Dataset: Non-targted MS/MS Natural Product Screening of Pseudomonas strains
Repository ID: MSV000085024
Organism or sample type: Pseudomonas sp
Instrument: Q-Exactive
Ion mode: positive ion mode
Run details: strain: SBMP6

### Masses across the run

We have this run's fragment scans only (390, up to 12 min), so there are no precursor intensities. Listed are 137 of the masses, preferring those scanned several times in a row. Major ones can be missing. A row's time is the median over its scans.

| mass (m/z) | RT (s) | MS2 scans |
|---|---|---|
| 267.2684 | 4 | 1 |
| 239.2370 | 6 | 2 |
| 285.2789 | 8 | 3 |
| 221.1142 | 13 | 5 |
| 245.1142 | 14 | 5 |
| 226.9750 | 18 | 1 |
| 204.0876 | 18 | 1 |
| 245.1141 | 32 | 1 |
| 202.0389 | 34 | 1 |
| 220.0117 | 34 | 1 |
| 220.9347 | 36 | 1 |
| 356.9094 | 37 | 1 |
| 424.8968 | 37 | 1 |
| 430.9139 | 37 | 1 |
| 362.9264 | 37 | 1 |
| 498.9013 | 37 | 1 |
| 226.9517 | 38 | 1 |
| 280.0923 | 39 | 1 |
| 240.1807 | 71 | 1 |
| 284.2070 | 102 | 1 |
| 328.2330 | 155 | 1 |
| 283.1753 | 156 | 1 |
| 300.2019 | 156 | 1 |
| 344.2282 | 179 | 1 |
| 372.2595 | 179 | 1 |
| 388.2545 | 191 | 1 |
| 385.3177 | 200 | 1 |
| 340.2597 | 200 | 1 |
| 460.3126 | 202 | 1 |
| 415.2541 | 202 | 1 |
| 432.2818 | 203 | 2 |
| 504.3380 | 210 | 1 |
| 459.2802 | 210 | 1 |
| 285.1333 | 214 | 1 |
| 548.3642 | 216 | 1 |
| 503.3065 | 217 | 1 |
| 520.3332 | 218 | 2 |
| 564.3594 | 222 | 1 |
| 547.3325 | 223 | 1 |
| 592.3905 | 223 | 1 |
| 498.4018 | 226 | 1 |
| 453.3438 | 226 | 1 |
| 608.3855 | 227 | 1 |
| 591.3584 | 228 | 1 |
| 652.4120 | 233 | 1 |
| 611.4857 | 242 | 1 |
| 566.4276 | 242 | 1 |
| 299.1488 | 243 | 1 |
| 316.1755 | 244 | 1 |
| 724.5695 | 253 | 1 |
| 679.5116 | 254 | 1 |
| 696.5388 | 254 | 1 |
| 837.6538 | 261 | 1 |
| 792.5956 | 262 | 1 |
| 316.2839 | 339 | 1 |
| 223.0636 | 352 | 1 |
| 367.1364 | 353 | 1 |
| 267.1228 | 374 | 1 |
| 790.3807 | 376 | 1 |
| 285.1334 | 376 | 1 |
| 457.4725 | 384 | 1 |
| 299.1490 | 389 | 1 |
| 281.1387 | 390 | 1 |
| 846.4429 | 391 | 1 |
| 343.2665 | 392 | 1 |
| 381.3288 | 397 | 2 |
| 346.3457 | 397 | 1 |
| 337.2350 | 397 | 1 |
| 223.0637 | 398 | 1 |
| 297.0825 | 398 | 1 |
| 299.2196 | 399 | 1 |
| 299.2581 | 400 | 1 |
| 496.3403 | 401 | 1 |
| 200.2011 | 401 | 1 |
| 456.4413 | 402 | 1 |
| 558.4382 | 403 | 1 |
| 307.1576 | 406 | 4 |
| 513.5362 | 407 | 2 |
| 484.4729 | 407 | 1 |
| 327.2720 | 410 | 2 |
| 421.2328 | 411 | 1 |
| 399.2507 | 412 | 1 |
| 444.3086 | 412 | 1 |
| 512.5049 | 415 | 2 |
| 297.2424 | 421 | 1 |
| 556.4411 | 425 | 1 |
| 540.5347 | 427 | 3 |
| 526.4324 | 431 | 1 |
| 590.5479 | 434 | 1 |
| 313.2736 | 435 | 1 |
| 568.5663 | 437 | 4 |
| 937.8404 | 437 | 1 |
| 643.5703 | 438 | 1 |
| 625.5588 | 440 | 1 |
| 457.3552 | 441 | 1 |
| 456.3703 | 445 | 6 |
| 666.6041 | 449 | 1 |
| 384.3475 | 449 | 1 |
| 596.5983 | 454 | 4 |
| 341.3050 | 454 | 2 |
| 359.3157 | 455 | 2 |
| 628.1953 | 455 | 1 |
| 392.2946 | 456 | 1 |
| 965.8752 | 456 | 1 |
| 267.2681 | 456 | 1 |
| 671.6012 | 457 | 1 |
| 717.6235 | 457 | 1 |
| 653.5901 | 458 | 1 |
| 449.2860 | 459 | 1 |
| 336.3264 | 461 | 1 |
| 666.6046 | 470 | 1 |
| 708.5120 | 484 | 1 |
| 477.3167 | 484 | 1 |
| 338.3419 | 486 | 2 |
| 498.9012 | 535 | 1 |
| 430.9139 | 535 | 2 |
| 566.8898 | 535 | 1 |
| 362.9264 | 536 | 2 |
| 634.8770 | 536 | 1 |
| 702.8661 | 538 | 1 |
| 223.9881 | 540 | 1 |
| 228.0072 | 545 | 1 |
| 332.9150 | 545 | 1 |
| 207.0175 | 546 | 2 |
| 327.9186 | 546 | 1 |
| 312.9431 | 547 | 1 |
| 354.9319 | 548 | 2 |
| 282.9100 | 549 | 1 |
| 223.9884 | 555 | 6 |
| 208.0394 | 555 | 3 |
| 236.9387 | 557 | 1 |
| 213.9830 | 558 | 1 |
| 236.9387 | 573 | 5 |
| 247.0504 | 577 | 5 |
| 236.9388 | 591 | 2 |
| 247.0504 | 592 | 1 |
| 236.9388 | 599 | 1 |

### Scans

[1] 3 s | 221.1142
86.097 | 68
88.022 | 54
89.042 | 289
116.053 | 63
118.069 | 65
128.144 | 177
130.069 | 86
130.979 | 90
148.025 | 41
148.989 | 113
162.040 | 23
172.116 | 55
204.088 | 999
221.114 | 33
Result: [M+H]+ of C9H20N2S2; best candidate, uncertain: amino N,N-dibutylcarbamodithioate, CCCCN(CCCC)C(=S)SN. Confidence 0.59.
Peak assignments: 86.097 C5H12N+; 88.022 C3H6NS+; 89.042 C4H9S+; 116.053 C5H10NS+; 118.069 C5H12NS+; 128.144 C8H18N+; 130.069 C6H12NS+; 148.025 C5H10NS2+; 172.116 C9H18NS+; 204.088 C9H18NS2+; 221.114 C9H21N2S2+ (precursor)
Possible structures for C9H20N2S2 [M+H]+ (probability): 59% amino N,N-dibutylcarbamodithioate, CCCCN(CCCC)C(=S)SN; 41% other

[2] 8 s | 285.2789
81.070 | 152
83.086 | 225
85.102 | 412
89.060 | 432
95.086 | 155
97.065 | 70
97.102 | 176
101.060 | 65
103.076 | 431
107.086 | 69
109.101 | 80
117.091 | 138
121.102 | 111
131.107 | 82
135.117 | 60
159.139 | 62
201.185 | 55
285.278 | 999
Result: Tentatively stearic acid, CCCCCCCCCCCCCCCCCC(=O)O or a related isomer (C18H36O2, [M+H]+). Confidence 0.53.
Peak assignments: 81.070 C6H9+; 83.086 C6H11+; 85.102 C6H13+; 95.086 C7H11+; 97.065 C6H9O+; 97.102 C7H13+; 101.060 C5H9O2+; 103.076 C5H11O2+; 107.086 C8H11+; 109.101 C8H13+; 117.091 C6H13O2+; 121.102 C9H13+; 131.107 C7H15O2+; 135.117 C10H15+; 159.139 C9H19O2+; 201.185 C12H25O2+; 285.278 C18H37O2+ (precursor)

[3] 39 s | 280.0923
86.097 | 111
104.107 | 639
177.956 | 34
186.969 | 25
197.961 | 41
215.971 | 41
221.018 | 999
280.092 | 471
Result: Glycero-3-phosphocholine, C[N+](C)(C)CCOP(=O)([O-])OCC(O)CO; C8H20NO6P, [M+Na]+. No standard was run. Confidence 0.97.
Peak assignments: 86.097 C5H12N+; 104.107 C5H14NO+ choline; 221.018 C5H11NaO6P+; 280.092 C8H20NNaO6P+ (precursor)
Possible structures for C8H20NO6P [M+Na]+ (probability): 97% Glycero-3-phosphocholine, C[N+](C)(C)CCOP(=O)([O-])OCC(O)CO; 3% other

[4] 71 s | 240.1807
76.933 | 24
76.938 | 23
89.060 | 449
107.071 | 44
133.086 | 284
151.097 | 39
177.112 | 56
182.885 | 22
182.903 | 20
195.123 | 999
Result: Likely 3,6,9,12-Tetraoxatetradecan-1-ol, CCOCCOCCOCCOCCO (C10H22O5, [M+NH4]+). Confidence 0.73. Likely class: Organooxygen compounds.
Peak assignments: 89.060 C4H9O2+; 107.071 C4H11O3+; 177.112 C8H17O4+; 195.123 C8H19O5+
Possible structures for C10H22O5 [M+NH4]+ (probability): 73% 3,6,9,12-Tetraoxatetradecan-1-ol, CCOCCOCCOCCOCCO; 27% other

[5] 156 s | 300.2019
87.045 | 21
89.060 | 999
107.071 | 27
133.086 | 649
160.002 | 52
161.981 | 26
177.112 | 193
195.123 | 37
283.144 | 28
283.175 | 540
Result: Hexaethylene glycol, OCCOCCOCCOCCOCCOCCO; C12H26O7, [M+NH4]+. No standard was run. Confidence 0.94.
Peak assignments: 89.060 C4H9O2+; 133.086 C6H13O3+
Possible structures for C12H26O7 [M+NH4]+ (probability): 94% Hexaethylene glycol, OCCOCCOCCOCCOCCOCCO; 6% other

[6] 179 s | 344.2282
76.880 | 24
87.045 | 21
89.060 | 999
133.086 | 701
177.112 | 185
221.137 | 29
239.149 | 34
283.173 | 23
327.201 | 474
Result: heptaethylene glycol, OCCOCCOCCOCCOCCOCCOCCO; C14H30O8, [M+NH4]+. No standard was run. Confidence 0.96.
Peak assignments: 89.060 C4H9O2+; 133.086 C6H13O3+; 177.112 C8H17O4+
Possible structures for C14H30O8 [M+NH4]+ (probability): 96% heptaethylene glycol, OCCOCCOCCOCCOCCOCCOCCO; 4% other

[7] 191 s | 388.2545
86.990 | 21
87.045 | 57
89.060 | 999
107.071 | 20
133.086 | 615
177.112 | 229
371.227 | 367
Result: Octaethylene glycol, OCCOCCOCCOCCOCCOCCOCCOCCO; C16H34O9, [M+NH4]+. No standard was run. Confidence 0.91. Likely class: Organooxygen compounds.
Peak assignments: 87.045 C4H7O2+; 89.060 C4H9O2+; 133.086 C6H13O3+; 177.112 C8H17O4+
Possible structures for C16H34O9 [M+NH4]+ (probability): 91% Octaethylene glycol, OCCOCCOCCOCCOCCOCCOCCOCCO; 9% other

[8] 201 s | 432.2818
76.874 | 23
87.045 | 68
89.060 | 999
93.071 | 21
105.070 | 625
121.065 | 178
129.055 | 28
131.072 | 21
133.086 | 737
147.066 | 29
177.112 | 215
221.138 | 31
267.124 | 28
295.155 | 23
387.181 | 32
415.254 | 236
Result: Likely Nonaethylene glycol, OCCOCCOCCOCCOCCOCCOCCOCCOCCO (C18H38O10, [M+NH4]+). Confidence 0.84.
Peak assignments: 87.045 C4H7O2+; 89.060 C4H9O2+; 105.070 C8H9+; 121.065 C8H9O+; 133.086 C6H13O3+; 177.112 C8H17O4+; 415.254 C18H39O10+
Possible structures for C18H38O10 [M+NH4]+ (probability): 84% Nonaethylene glycol, OCCOCCOCCOCCOCCOCCOCCOCCOCCO; 16% other

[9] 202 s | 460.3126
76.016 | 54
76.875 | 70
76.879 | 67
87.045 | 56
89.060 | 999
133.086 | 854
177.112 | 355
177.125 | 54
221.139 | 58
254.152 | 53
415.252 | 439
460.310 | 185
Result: [M+NH4]+ of C20H42O10; best candidate, uncertain: PEG-10EO, CCOCCOCCOCCOCCOCCOCCOCCOCCOCCO. Confidence 0.53. Likely class: Organooxygen compounds.
Peak assignments: 87.045 C4H7O2+; 89.060 C4H9O2+; 133.086 C6H13O3+; 177.112 C8H17O4+; 221.139 C10H21O5+; 460.310 C20H46NO10+ (precursor)
Possible structures for C20H42O10 [M+NH4]+ (probability): 53% PEG-10EO, CCOCCOCCOCCOCCOCCOCCOCCOCCOCCO; 47% other

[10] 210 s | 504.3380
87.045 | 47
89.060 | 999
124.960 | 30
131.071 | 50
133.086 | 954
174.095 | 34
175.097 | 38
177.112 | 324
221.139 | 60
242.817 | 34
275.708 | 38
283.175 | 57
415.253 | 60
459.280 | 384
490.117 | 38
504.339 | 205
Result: [M+NH4]+ of C22H46O11; best candidate, uncertain: CCOCCOCCOCCOCCOCCOCCOCCOCCOCCOCCO. Confidence 0.64.
Peak assignments: 87.045 C4H7O2+; 89.060 C4H9O2+; 131.071 C6H11O3+; 133.086 C6H13O3+; 177.112 C8H17O4+; 221.139 C10H21O5+; 283.175 C12H27O7+; 504.339 C22H50NO11+ (precursor)
Possible structures for C22H46O11 [M+NH4]+ (probability): 64% CCOCCOCCOCCOCCOCCOCCOCCOCCOCCOCCO; 3% OCCOCCOCCOCCOCCCCOCCOCCOCCOCCOCCO; 33% other

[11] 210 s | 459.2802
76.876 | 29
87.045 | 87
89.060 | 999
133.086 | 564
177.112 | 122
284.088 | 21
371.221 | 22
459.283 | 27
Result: decaethylene glycol, OCCOCCOCCOCCOCCOCCOCCOCCOCCOCCO; C20H42O11, [M+H]+. No standard was run. Confidence 0.91.
Peak assignments: 87.045 C4H7O2+; 89.060 C4H9O2+; 133.086 C6H13O3+; 177.112 C8H17O4+; 459.283 C20H43O11+ (precursor)
Possible structures for C20H42O11 [M+H]+ (probability): 91% decaethylene glycol, OCCOCCOCCOCCOCCOCCOCCOCCOCCOCCO; 9% other

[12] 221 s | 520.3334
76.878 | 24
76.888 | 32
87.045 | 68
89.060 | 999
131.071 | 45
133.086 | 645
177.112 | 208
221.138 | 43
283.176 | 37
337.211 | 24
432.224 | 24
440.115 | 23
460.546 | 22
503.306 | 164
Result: Level 2: undecaethylene glycol | C22H46O12 | [M+NH4]+ | O(CCOCCOCCOCCOCCO)CCOCCOCCOCCOCCOCCO.
Peak assignments: 87.045 C4H7O2+; 89.060 C4H9O2+; 131.071 C6H11O3+; 133.086 C6H13O3+; 177.112 C8H17O4+; 221.138 C10H21O5+

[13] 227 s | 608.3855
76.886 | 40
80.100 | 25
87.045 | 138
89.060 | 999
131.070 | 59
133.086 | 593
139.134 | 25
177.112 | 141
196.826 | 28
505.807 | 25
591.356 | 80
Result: HO-PEG13-OH, OCCOCCOCCOCCOCCOCCOCCOCCOCCOCCOCCOCCOCCO; C26H54O14, [M+NH4]+. No standard was run. Confidence 0.96.
Peak assignments: 87.045 C4H7O2+; 89.060 C4H9O2+; 131.070 C6H11O3+; 133.086 C6H13O3+; 177.112 C8H17O4+
Possible structures for C26H54O14 [M+NH4]+ (probability): 96% HO-PEG13-OH, OCCOCCOCCOCCOCCOCCOCCOCCOCCOCCOCCOCCOCCO; 4% other

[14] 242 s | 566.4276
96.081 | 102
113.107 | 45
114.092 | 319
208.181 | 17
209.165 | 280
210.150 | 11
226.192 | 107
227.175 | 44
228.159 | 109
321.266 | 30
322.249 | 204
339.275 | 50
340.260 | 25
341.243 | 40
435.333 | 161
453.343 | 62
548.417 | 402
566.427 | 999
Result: [M+H]+ of C30H55N5O5; best candidate, uncertain: O=C1CCCCCNC(=O)CCCCCNC(=O)CCCCCNC(=O)CCCCCNC(=O)CCCCCN1. Confidence 0.58.
Peak assignments: 96.081 C6H10N+; 113.107 C6H13N2+; 114.092 C6H12NO+; 208.181 C12H22N3+; 209.165 C12H21N2O+; 226.192 C12H24N3O+; 228.159 C12H22NO3+; 321.266 C18H33N4O+; 340.260 C18H34N3O3+; 341.243 C16H31N5O3+•; 548.417 C30H54N5O4+; 566.427 C30H56N5O5+ (precursor)
Possible structures for C30H55N5O5 [M+H]+ (probability): 58% O=C1CCCCCNC(=O)CCCCCNC(=O)CCCCCNC(=O)CCCCCNC(=O)CCCCCN1; 42% other

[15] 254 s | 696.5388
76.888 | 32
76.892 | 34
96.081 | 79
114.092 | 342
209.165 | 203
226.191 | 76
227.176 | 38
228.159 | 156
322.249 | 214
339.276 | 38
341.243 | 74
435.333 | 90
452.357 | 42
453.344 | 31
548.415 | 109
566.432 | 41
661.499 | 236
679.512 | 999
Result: [M+NH4]+ of C36H66N6O6; best candidate, uncertain: O=C1CCCCCNC(=O)CCCCCNC(=O)CCCCCNC(=O)CCCCCNC(=O)CCCCCNC(=O)CCCCCN1. Confidence 0.57.
Peak assignments: 96.081 C6H10N+; 114.092 C6H12NO+; 209.165 C12H21N2O+; 228.159 C12H22NO3+; 322.249 C18H32N3O2+; 452.357 C19H46N7O5+; 548.415 C25H54N7O6+; 679.512 C36H67N6O6+
Possible structures for C36H66N6O6 [M+NH4]+ (probability): 57% O=C1CCCCCNC(=O)CCCCCNC(=O)CCCCCNC(=O)CCCCCNC(=O)CCCCCNC(=O)CCCCCN1; 43% other

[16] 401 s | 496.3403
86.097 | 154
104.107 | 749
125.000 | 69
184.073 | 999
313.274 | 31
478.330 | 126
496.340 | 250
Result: [M+H]+ of LPC 16:0, C24H50NO7P (rule-based lipid annotation).
Peak assignments: 86.097 C5H12N+; 104.107 C5H14NO+; 125.000 C2H6O4P+; 184.073 C5H15NO4P+; 478.330 C24H49NO6P+; 496.340 C24H51NO7P+ (precursor)

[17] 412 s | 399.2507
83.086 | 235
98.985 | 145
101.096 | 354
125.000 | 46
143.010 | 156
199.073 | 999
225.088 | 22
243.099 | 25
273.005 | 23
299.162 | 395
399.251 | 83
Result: C18H39O7P, seen as [M+H]+. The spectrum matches Tri(butoxyethyl)phosphate, CCCCOCCOP(=O)(OCCOCCCC)OCCOCCCC (MSI level 2).
Peak assignments: 83.086 C6H11+; 98.985 H4O4P+; 101.096 C6H13O+; 125.000 C2H6O4P+; 143.010 C2H8O5P+; 199.073 C6H16O5P+; 243.099 C8H20O6P+; 399.251 C18H40O7P+ (precursor)

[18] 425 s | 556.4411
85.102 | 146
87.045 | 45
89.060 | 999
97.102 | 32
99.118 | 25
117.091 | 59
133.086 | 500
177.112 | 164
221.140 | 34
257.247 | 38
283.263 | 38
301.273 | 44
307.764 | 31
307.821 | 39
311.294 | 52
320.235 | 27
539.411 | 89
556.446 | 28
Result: Tentatively Octaethylene glycol monododecyl ether, CCCCCCCCCCCCOCCOCCOCCOCCOCCOCCOCCOCCO or a related isomer (C28H58O9, [M+NH4]+). Confidence 0.57.
Peak assignments: 85.102 C6H13+; 87.045 C4H7O2+; 89.060 C4H9O2+; 117.091 C6H13O2+; 133.086 C6H13O3+; 177.112 C8H17O4+; 556.446 C28H62NO9+ (precursor)

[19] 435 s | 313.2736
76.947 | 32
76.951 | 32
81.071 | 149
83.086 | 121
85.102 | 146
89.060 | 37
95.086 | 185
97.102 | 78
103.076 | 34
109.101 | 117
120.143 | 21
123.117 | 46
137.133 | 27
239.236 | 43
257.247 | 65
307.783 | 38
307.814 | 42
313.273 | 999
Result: Likely the lipid MG 16:0 (C19H38O4, [M+H-H2O]+). Confidence 0.85.
Peak assignments: 81.071 C6H9+; 83.086 C6H11+; 85.102 C6H13+; 95.086 C7H11+; 97.102 C7H13+; 103.076 C5H11O2+; 109.101 C8H13+; 123.117 C9H15+; 137.133 C10H17+; 313.273 C19H37O3+ (precursor)

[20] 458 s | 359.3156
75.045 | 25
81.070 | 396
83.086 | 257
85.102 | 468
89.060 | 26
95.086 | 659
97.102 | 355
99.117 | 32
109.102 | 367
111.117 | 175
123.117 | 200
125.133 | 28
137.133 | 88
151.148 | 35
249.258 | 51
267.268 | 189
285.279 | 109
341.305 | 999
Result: Likely the lipid MG 18:0 (C21H42O4, [M+H]+). Confidence 0.79.
Peak assignments: 81.070 C6H9+; 83.086 C6H11+; 85.102 C6H13+; 95.086 C7H11+; 97.102 C7H13+; 109.102 C8H13+; 111.117 C8H15+; 123.117 C9H15+; 137.133 C10H17+; 249.258 C18H33+; 285.279 C18H37O2+

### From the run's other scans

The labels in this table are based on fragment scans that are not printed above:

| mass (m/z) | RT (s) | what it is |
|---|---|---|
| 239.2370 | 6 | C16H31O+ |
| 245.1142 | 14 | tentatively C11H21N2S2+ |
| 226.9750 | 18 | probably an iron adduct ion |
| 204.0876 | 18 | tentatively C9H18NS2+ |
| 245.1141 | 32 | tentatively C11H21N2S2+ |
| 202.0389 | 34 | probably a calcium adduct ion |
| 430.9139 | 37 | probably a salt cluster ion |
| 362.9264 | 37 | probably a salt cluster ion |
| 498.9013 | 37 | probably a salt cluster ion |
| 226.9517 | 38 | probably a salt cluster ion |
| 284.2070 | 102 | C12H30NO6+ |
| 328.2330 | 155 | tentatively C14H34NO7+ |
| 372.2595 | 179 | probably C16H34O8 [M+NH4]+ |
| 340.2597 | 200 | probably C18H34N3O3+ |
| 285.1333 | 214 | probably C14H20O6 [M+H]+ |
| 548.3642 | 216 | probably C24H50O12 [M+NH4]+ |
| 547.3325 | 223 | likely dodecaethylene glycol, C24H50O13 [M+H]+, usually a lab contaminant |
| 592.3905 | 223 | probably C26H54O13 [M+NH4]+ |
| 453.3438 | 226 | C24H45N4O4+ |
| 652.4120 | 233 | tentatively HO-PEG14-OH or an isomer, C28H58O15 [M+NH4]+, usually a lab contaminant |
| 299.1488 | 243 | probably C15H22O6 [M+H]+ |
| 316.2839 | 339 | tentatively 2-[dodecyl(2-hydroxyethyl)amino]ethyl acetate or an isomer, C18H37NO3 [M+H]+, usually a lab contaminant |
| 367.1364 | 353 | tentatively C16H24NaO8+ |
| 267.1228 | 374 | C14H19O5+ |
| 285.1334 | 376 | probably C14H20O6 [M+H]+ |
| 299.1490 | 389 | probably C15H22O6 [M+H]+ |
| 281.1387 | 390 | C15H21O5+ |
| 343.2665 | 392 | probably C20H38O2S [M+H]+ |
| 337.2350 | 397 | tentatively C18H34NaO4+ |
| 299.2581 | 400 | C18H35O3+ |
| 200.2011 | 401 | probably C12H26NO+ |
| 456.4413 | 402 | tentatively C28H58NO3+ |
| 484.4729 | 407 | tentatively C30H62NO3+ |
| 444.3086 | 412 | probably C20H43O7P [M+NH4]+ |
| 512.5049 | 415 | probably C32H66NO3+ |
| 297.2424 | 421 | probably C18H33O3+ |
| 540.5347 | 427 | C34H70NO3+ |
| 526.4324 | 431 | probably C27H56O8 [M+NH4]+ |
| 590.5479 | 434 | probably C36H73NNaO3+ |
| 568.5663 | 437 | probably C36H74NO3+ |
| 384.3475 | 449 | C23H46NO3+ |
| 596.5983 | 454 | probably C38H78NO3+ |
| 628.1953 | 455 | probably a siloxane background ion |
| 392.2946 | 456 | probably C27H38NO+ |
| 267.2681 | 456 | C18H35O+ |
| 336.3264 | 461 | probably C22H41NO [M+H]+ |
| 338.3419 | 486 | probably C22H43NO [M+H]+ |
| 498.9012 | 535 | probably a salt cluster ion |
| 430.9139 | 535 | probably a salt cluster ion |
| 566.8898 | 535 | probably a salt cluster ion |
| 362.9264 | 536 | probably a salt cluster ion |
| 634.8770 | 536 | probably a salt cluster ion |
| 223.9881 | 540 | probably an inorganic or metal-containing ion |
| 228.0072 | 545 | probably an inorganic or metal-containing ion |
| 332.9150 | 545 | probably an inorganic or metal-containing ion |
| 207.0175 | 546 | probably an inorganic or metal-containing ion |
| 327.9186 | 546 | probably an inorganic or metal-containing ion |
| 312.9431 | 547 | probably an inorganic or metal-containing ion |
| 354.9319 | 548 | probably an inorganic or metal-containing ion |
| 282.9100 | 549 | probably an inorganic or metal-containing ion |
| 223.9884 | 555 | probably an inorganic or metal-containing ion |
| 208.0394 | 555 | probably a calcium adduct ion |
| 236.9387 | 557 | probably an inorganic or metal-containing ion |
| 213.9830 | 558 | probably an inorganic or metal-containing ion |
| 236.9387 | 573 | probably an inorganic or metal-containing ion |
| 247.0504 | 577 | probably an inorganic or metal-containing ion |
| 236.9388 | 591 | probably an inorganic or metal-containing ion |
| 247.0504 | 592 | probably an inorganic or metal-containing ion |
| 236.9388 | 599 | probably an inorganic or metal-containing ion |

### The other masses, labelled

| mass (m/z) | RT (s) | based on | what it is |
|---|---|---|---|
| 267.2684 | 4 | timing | probably [M+H-H2O]+ of the molecule that gives 285.2789 (tentatively stearic acid or an isomer) |
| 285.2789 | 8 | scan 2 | tentatively stearic acid or an isomer, C18H36O2 [M+H]+ |
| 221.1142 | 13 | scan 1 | tentatively amino N,N-dibutylcarbamodithioate, C9H20N2S2 [M+H]+ |
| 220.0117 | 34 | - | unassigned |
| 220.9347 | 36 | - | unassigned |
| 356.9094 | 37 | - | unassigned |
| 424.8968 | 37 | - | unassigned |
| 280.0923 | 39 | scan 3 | Glycero-3-phosphocholine, C8H20NO6P [M+Na]+ |
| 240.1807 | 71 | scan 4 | likely 3,6,9,12-Tetraoxatetradecan-1-ol, C10H22O5 [M+NH4]+, usually a lab contaminant |
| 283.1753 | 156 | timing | probably [M+H]+ of the molecule that gives 300.2019 (Hexaethylene glycol), usually a lab contaminant |
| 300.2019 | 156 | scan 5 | Hexaethylene glycol, C12H26O7 [M+NH4]+, usually a lab contaminant |
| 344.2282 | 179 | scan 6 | heptaethylene glycol, C14H30O8 [M+NH4]+, usually a lab contaminant |
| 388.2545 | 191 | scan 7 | Octaethylene glycol, C16H34O9 [M+NH4]+, usually a lab contaminant |
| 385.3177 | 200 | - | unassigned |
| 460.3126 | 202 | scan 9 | tentatively PEG-10EO, C20H42O10 [M+NH4]+, usually a lab contaminant |
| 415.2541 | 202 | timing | probably [M+H]+ of the molecule that gives 432.2818 (likely Nonaethylene glycol), usually a lab contaminant |
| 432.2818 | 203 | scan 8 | likely Nonaethylene glycol, C18H38O10 [M+NH4]+, usually a lab contaminant |
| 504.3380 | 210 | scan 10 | tentatively CCOCCOCCOCCOCCOCCOCCOCCOCCOCCOCCO, C22H46O11 [M+NH4]+, usually a lab contaminant |
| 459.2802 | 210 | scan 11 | decaethylene glycol, C20H42O11 [M+H]+, usually a lab contaminant |
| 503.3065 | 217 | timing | probably [M+H]+ of the molecule that gives 520.3332 (putatively undecaethylene glycol), usually a lab contaminant |
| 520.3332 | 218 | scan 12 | putatively undecaethylene glycol, C22H46O12 [M+NH4]+, usually a lab contaminant |
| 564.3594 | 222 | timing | probably [M+NH4]+ of the molecule that gives 547.3325 (likely dodecaethylene glycol), usually a lab contaminant |
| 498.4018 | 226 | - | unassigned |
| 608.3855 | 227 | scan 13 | HO-PEG13-OH, C26H54O14 [M+NH4]+, usually a lab contaminant |
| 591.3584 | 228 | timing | probably [M+H]+ of the molecule that gives 608.3855 (HO-PEG13-OH), usually a lab contaminant |
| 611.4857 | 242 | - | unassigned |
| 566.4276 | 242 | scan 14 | tentatively O=C1CCCCCNC(=O)CCCCCNC(=O)CCCCCNC(=O)CCCCCNC(=O)CCCCCN1, C30H55N5O5 [M+H]+, usually a lab contaminant |
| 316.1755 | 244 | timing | probably [M+NH4]+ of the molecule that gives 299.1488 (C15H22O6) |
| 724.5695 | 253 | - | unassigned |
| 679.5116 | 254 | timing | probably [M+H]+ of the molecule that gives 696.5388 (C36H66N6O6), usually a lab contaminant |
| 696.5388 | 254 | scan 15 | tentatively O=C1CCCCCNC(=O)CCCCCNC(=O)CCCCCNC(=O)CCCCCNC(=O)CCCCCNC(=O)CCCCCN1, C36H66N6O6 [M+NH4]+, usually a lab contaminant |
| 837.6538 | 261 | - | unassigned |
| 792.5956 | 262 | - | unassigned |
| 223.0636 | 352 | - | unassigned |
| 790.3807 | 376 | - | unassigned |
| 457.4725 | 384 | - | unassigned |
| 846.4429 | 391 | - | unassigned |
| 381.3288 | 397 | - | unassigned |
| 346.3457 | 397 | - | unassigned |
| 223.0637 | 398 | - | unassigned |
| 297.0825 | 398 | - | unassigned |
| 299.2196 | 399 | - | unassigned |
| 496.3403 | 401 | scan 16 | LPC 16:0, C24H50NO7P [M+H]+ |
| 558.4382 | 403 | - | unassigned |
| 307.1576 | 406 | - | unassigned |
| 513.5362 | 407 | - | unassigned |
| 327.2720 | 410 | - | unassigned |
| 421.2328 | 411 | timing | probably [M+Na]+ of the molecule that gives 399.2507 (putatively Tri(butoxyethyl)phosphate), usually a lab contaminant |
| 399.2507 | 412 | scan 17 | putatively Tri(butoxyethyl)phosphate, C18H39O7P [M+H]+, usually a lab contaminant |
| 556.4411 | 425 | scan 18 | tentatively Octaethylene glycol monododecyl ether or an isomer, C28H58O9 [M+NH4]+, usually a lab contaminant |
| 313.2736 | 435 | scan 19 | likely MG 16:0, C19H38O4 [M+H-H2O]+ |
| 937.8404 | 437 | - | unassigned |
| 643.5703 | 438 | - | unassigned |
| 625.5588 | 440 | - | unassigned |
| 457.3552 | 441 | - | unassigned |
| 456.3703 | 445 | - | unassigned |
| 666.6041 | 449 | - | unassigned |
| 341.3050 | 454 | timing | probably [M+H-H2O]+ of the molecule that gives 359.3157 (likely MG 18:0) |
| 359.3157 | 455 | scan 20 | likely MG 18:0, C21H42O4 [M+H]+ |
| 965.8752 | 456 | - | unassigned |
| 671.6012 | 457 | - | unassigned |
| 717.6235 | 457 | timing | probably [2M+H]+ of the molecule that gives 359.3157 (likely MG 18:0) |
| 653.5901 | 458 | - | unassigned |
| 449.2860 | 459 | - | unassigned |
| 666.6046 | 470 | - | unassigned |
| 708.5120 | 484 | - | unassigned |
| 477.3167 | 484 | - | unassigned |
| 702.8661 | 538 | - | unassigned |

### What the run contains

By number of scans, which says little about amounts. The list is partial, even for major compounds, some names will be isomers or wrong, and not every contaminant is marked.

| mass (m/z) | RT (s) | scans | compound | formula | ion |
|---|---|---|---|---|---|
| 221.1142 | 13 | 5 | tentatively amino N,N-dibutylcarbamodithioate | C9H20N2S2 | [M+H]+ |
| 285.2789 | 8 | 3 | tentatively stearic acid or an isomer | C18H36O2 | [M+H]+ |
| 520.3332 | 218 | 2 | putatively undecaethylene glycol, usually a lab contaminant | C22H46O12 | [M+NH4]+ |
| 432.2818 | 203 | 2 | likely Nonaethylene glycol, usually a lab contaminant | C18H38O10 | [M+NH4]+ |
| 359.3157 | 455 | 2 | likely MG 18:0 | C21H42O4 | [M+H]+ |
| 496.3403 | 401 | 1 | LPC 16:0 | C24H50NO7P | [M+H]+ |
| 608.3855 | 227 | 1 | HO-PEG13-OH, usually a lab contaminant | C26H54O14 | [M+NH4]+ |
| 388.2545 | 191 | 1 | Octaethylene glycol, usually a lab contaminant | C16H34O9 | [M+NH4]+ |
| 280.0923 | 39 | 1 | Glycero-3-phosphocholine | C8H20NO6P | [M+Na]+ |
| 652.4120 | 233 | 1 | tentatively HO-PEG14-OH or an isomer, usually a lab contaminant | C28H58O15 | [M+NH4]+ |
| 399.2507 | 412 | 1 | putatively Tri(butoxyethyl)phosphate, usually a lab contaminant | C18H39O7P | [M+H]+ |
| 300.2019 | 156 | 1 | Hexaethylene glycol, usually a lab contaminant | C12H26O7 | [M+NH4]+ |
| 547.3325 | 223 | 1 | likely dodecaethylene glycol, usually a lab contaminant | C24H50O13 | [M+H]+ |
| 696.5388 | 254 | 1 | tentatively O=C1CCCCCNC(=O)CCCCCNC(=O)CCCCCNC(=O)CCCCCNC(=O)CCCCCNC(=O)CCCCCN1, usually a lab contaminant | C36H66N6O6 | [M+NH4]+ |
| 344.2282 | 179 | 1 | heptaethylene glycol, usually a lab contaminant | C14H30O8 | [M+NH4]+ |
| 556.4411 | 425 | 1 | tentatively Octaethylene glycol monododecyl ether or an isomer, usually a lab contaminant | C28H58O9 | [M+NH4]+ |
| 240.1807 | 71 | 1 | likely 3,6,9,12-Tetraoxatetradecan-1-ol, usually a lab contaminant | C10H22O5 | [M+NH4]+ |
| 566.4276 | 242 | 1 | tentatively O=C1CCCCCNC(=O)CCCCCNC(=O)CCCCCNC(=O)CCCCCNC(=O)CCCCCN1, usually a lab contaminant | C30H55N5O5 | [M+H]+ |
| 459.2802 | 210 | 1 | decaethylene glycol, usually a lab contaminant | C20H42O11 | [M+H]+ |
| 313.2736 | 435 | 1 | likely MG 16:0 | C19H38O4 | [M+H-H2O]+ |
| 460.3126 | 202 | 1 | tentatively PEG-10EO, usually a lab contaminant | C20H42O10 | [M+NH4]+ |
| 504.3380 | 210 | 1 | tentatively CCOCCOCCOCCOCCOCCOCCOCCOCCOCCOCCO, usually a lab contaminant | C22H46O11 | [M+NH4]+ |
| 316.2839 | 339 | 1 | tentatively 2-[dodecyl(2-hydroxyethyl)amino]ethyl acetate or an isomer, usually a lab contaminant | C18H37NO3 | [M+H]+ |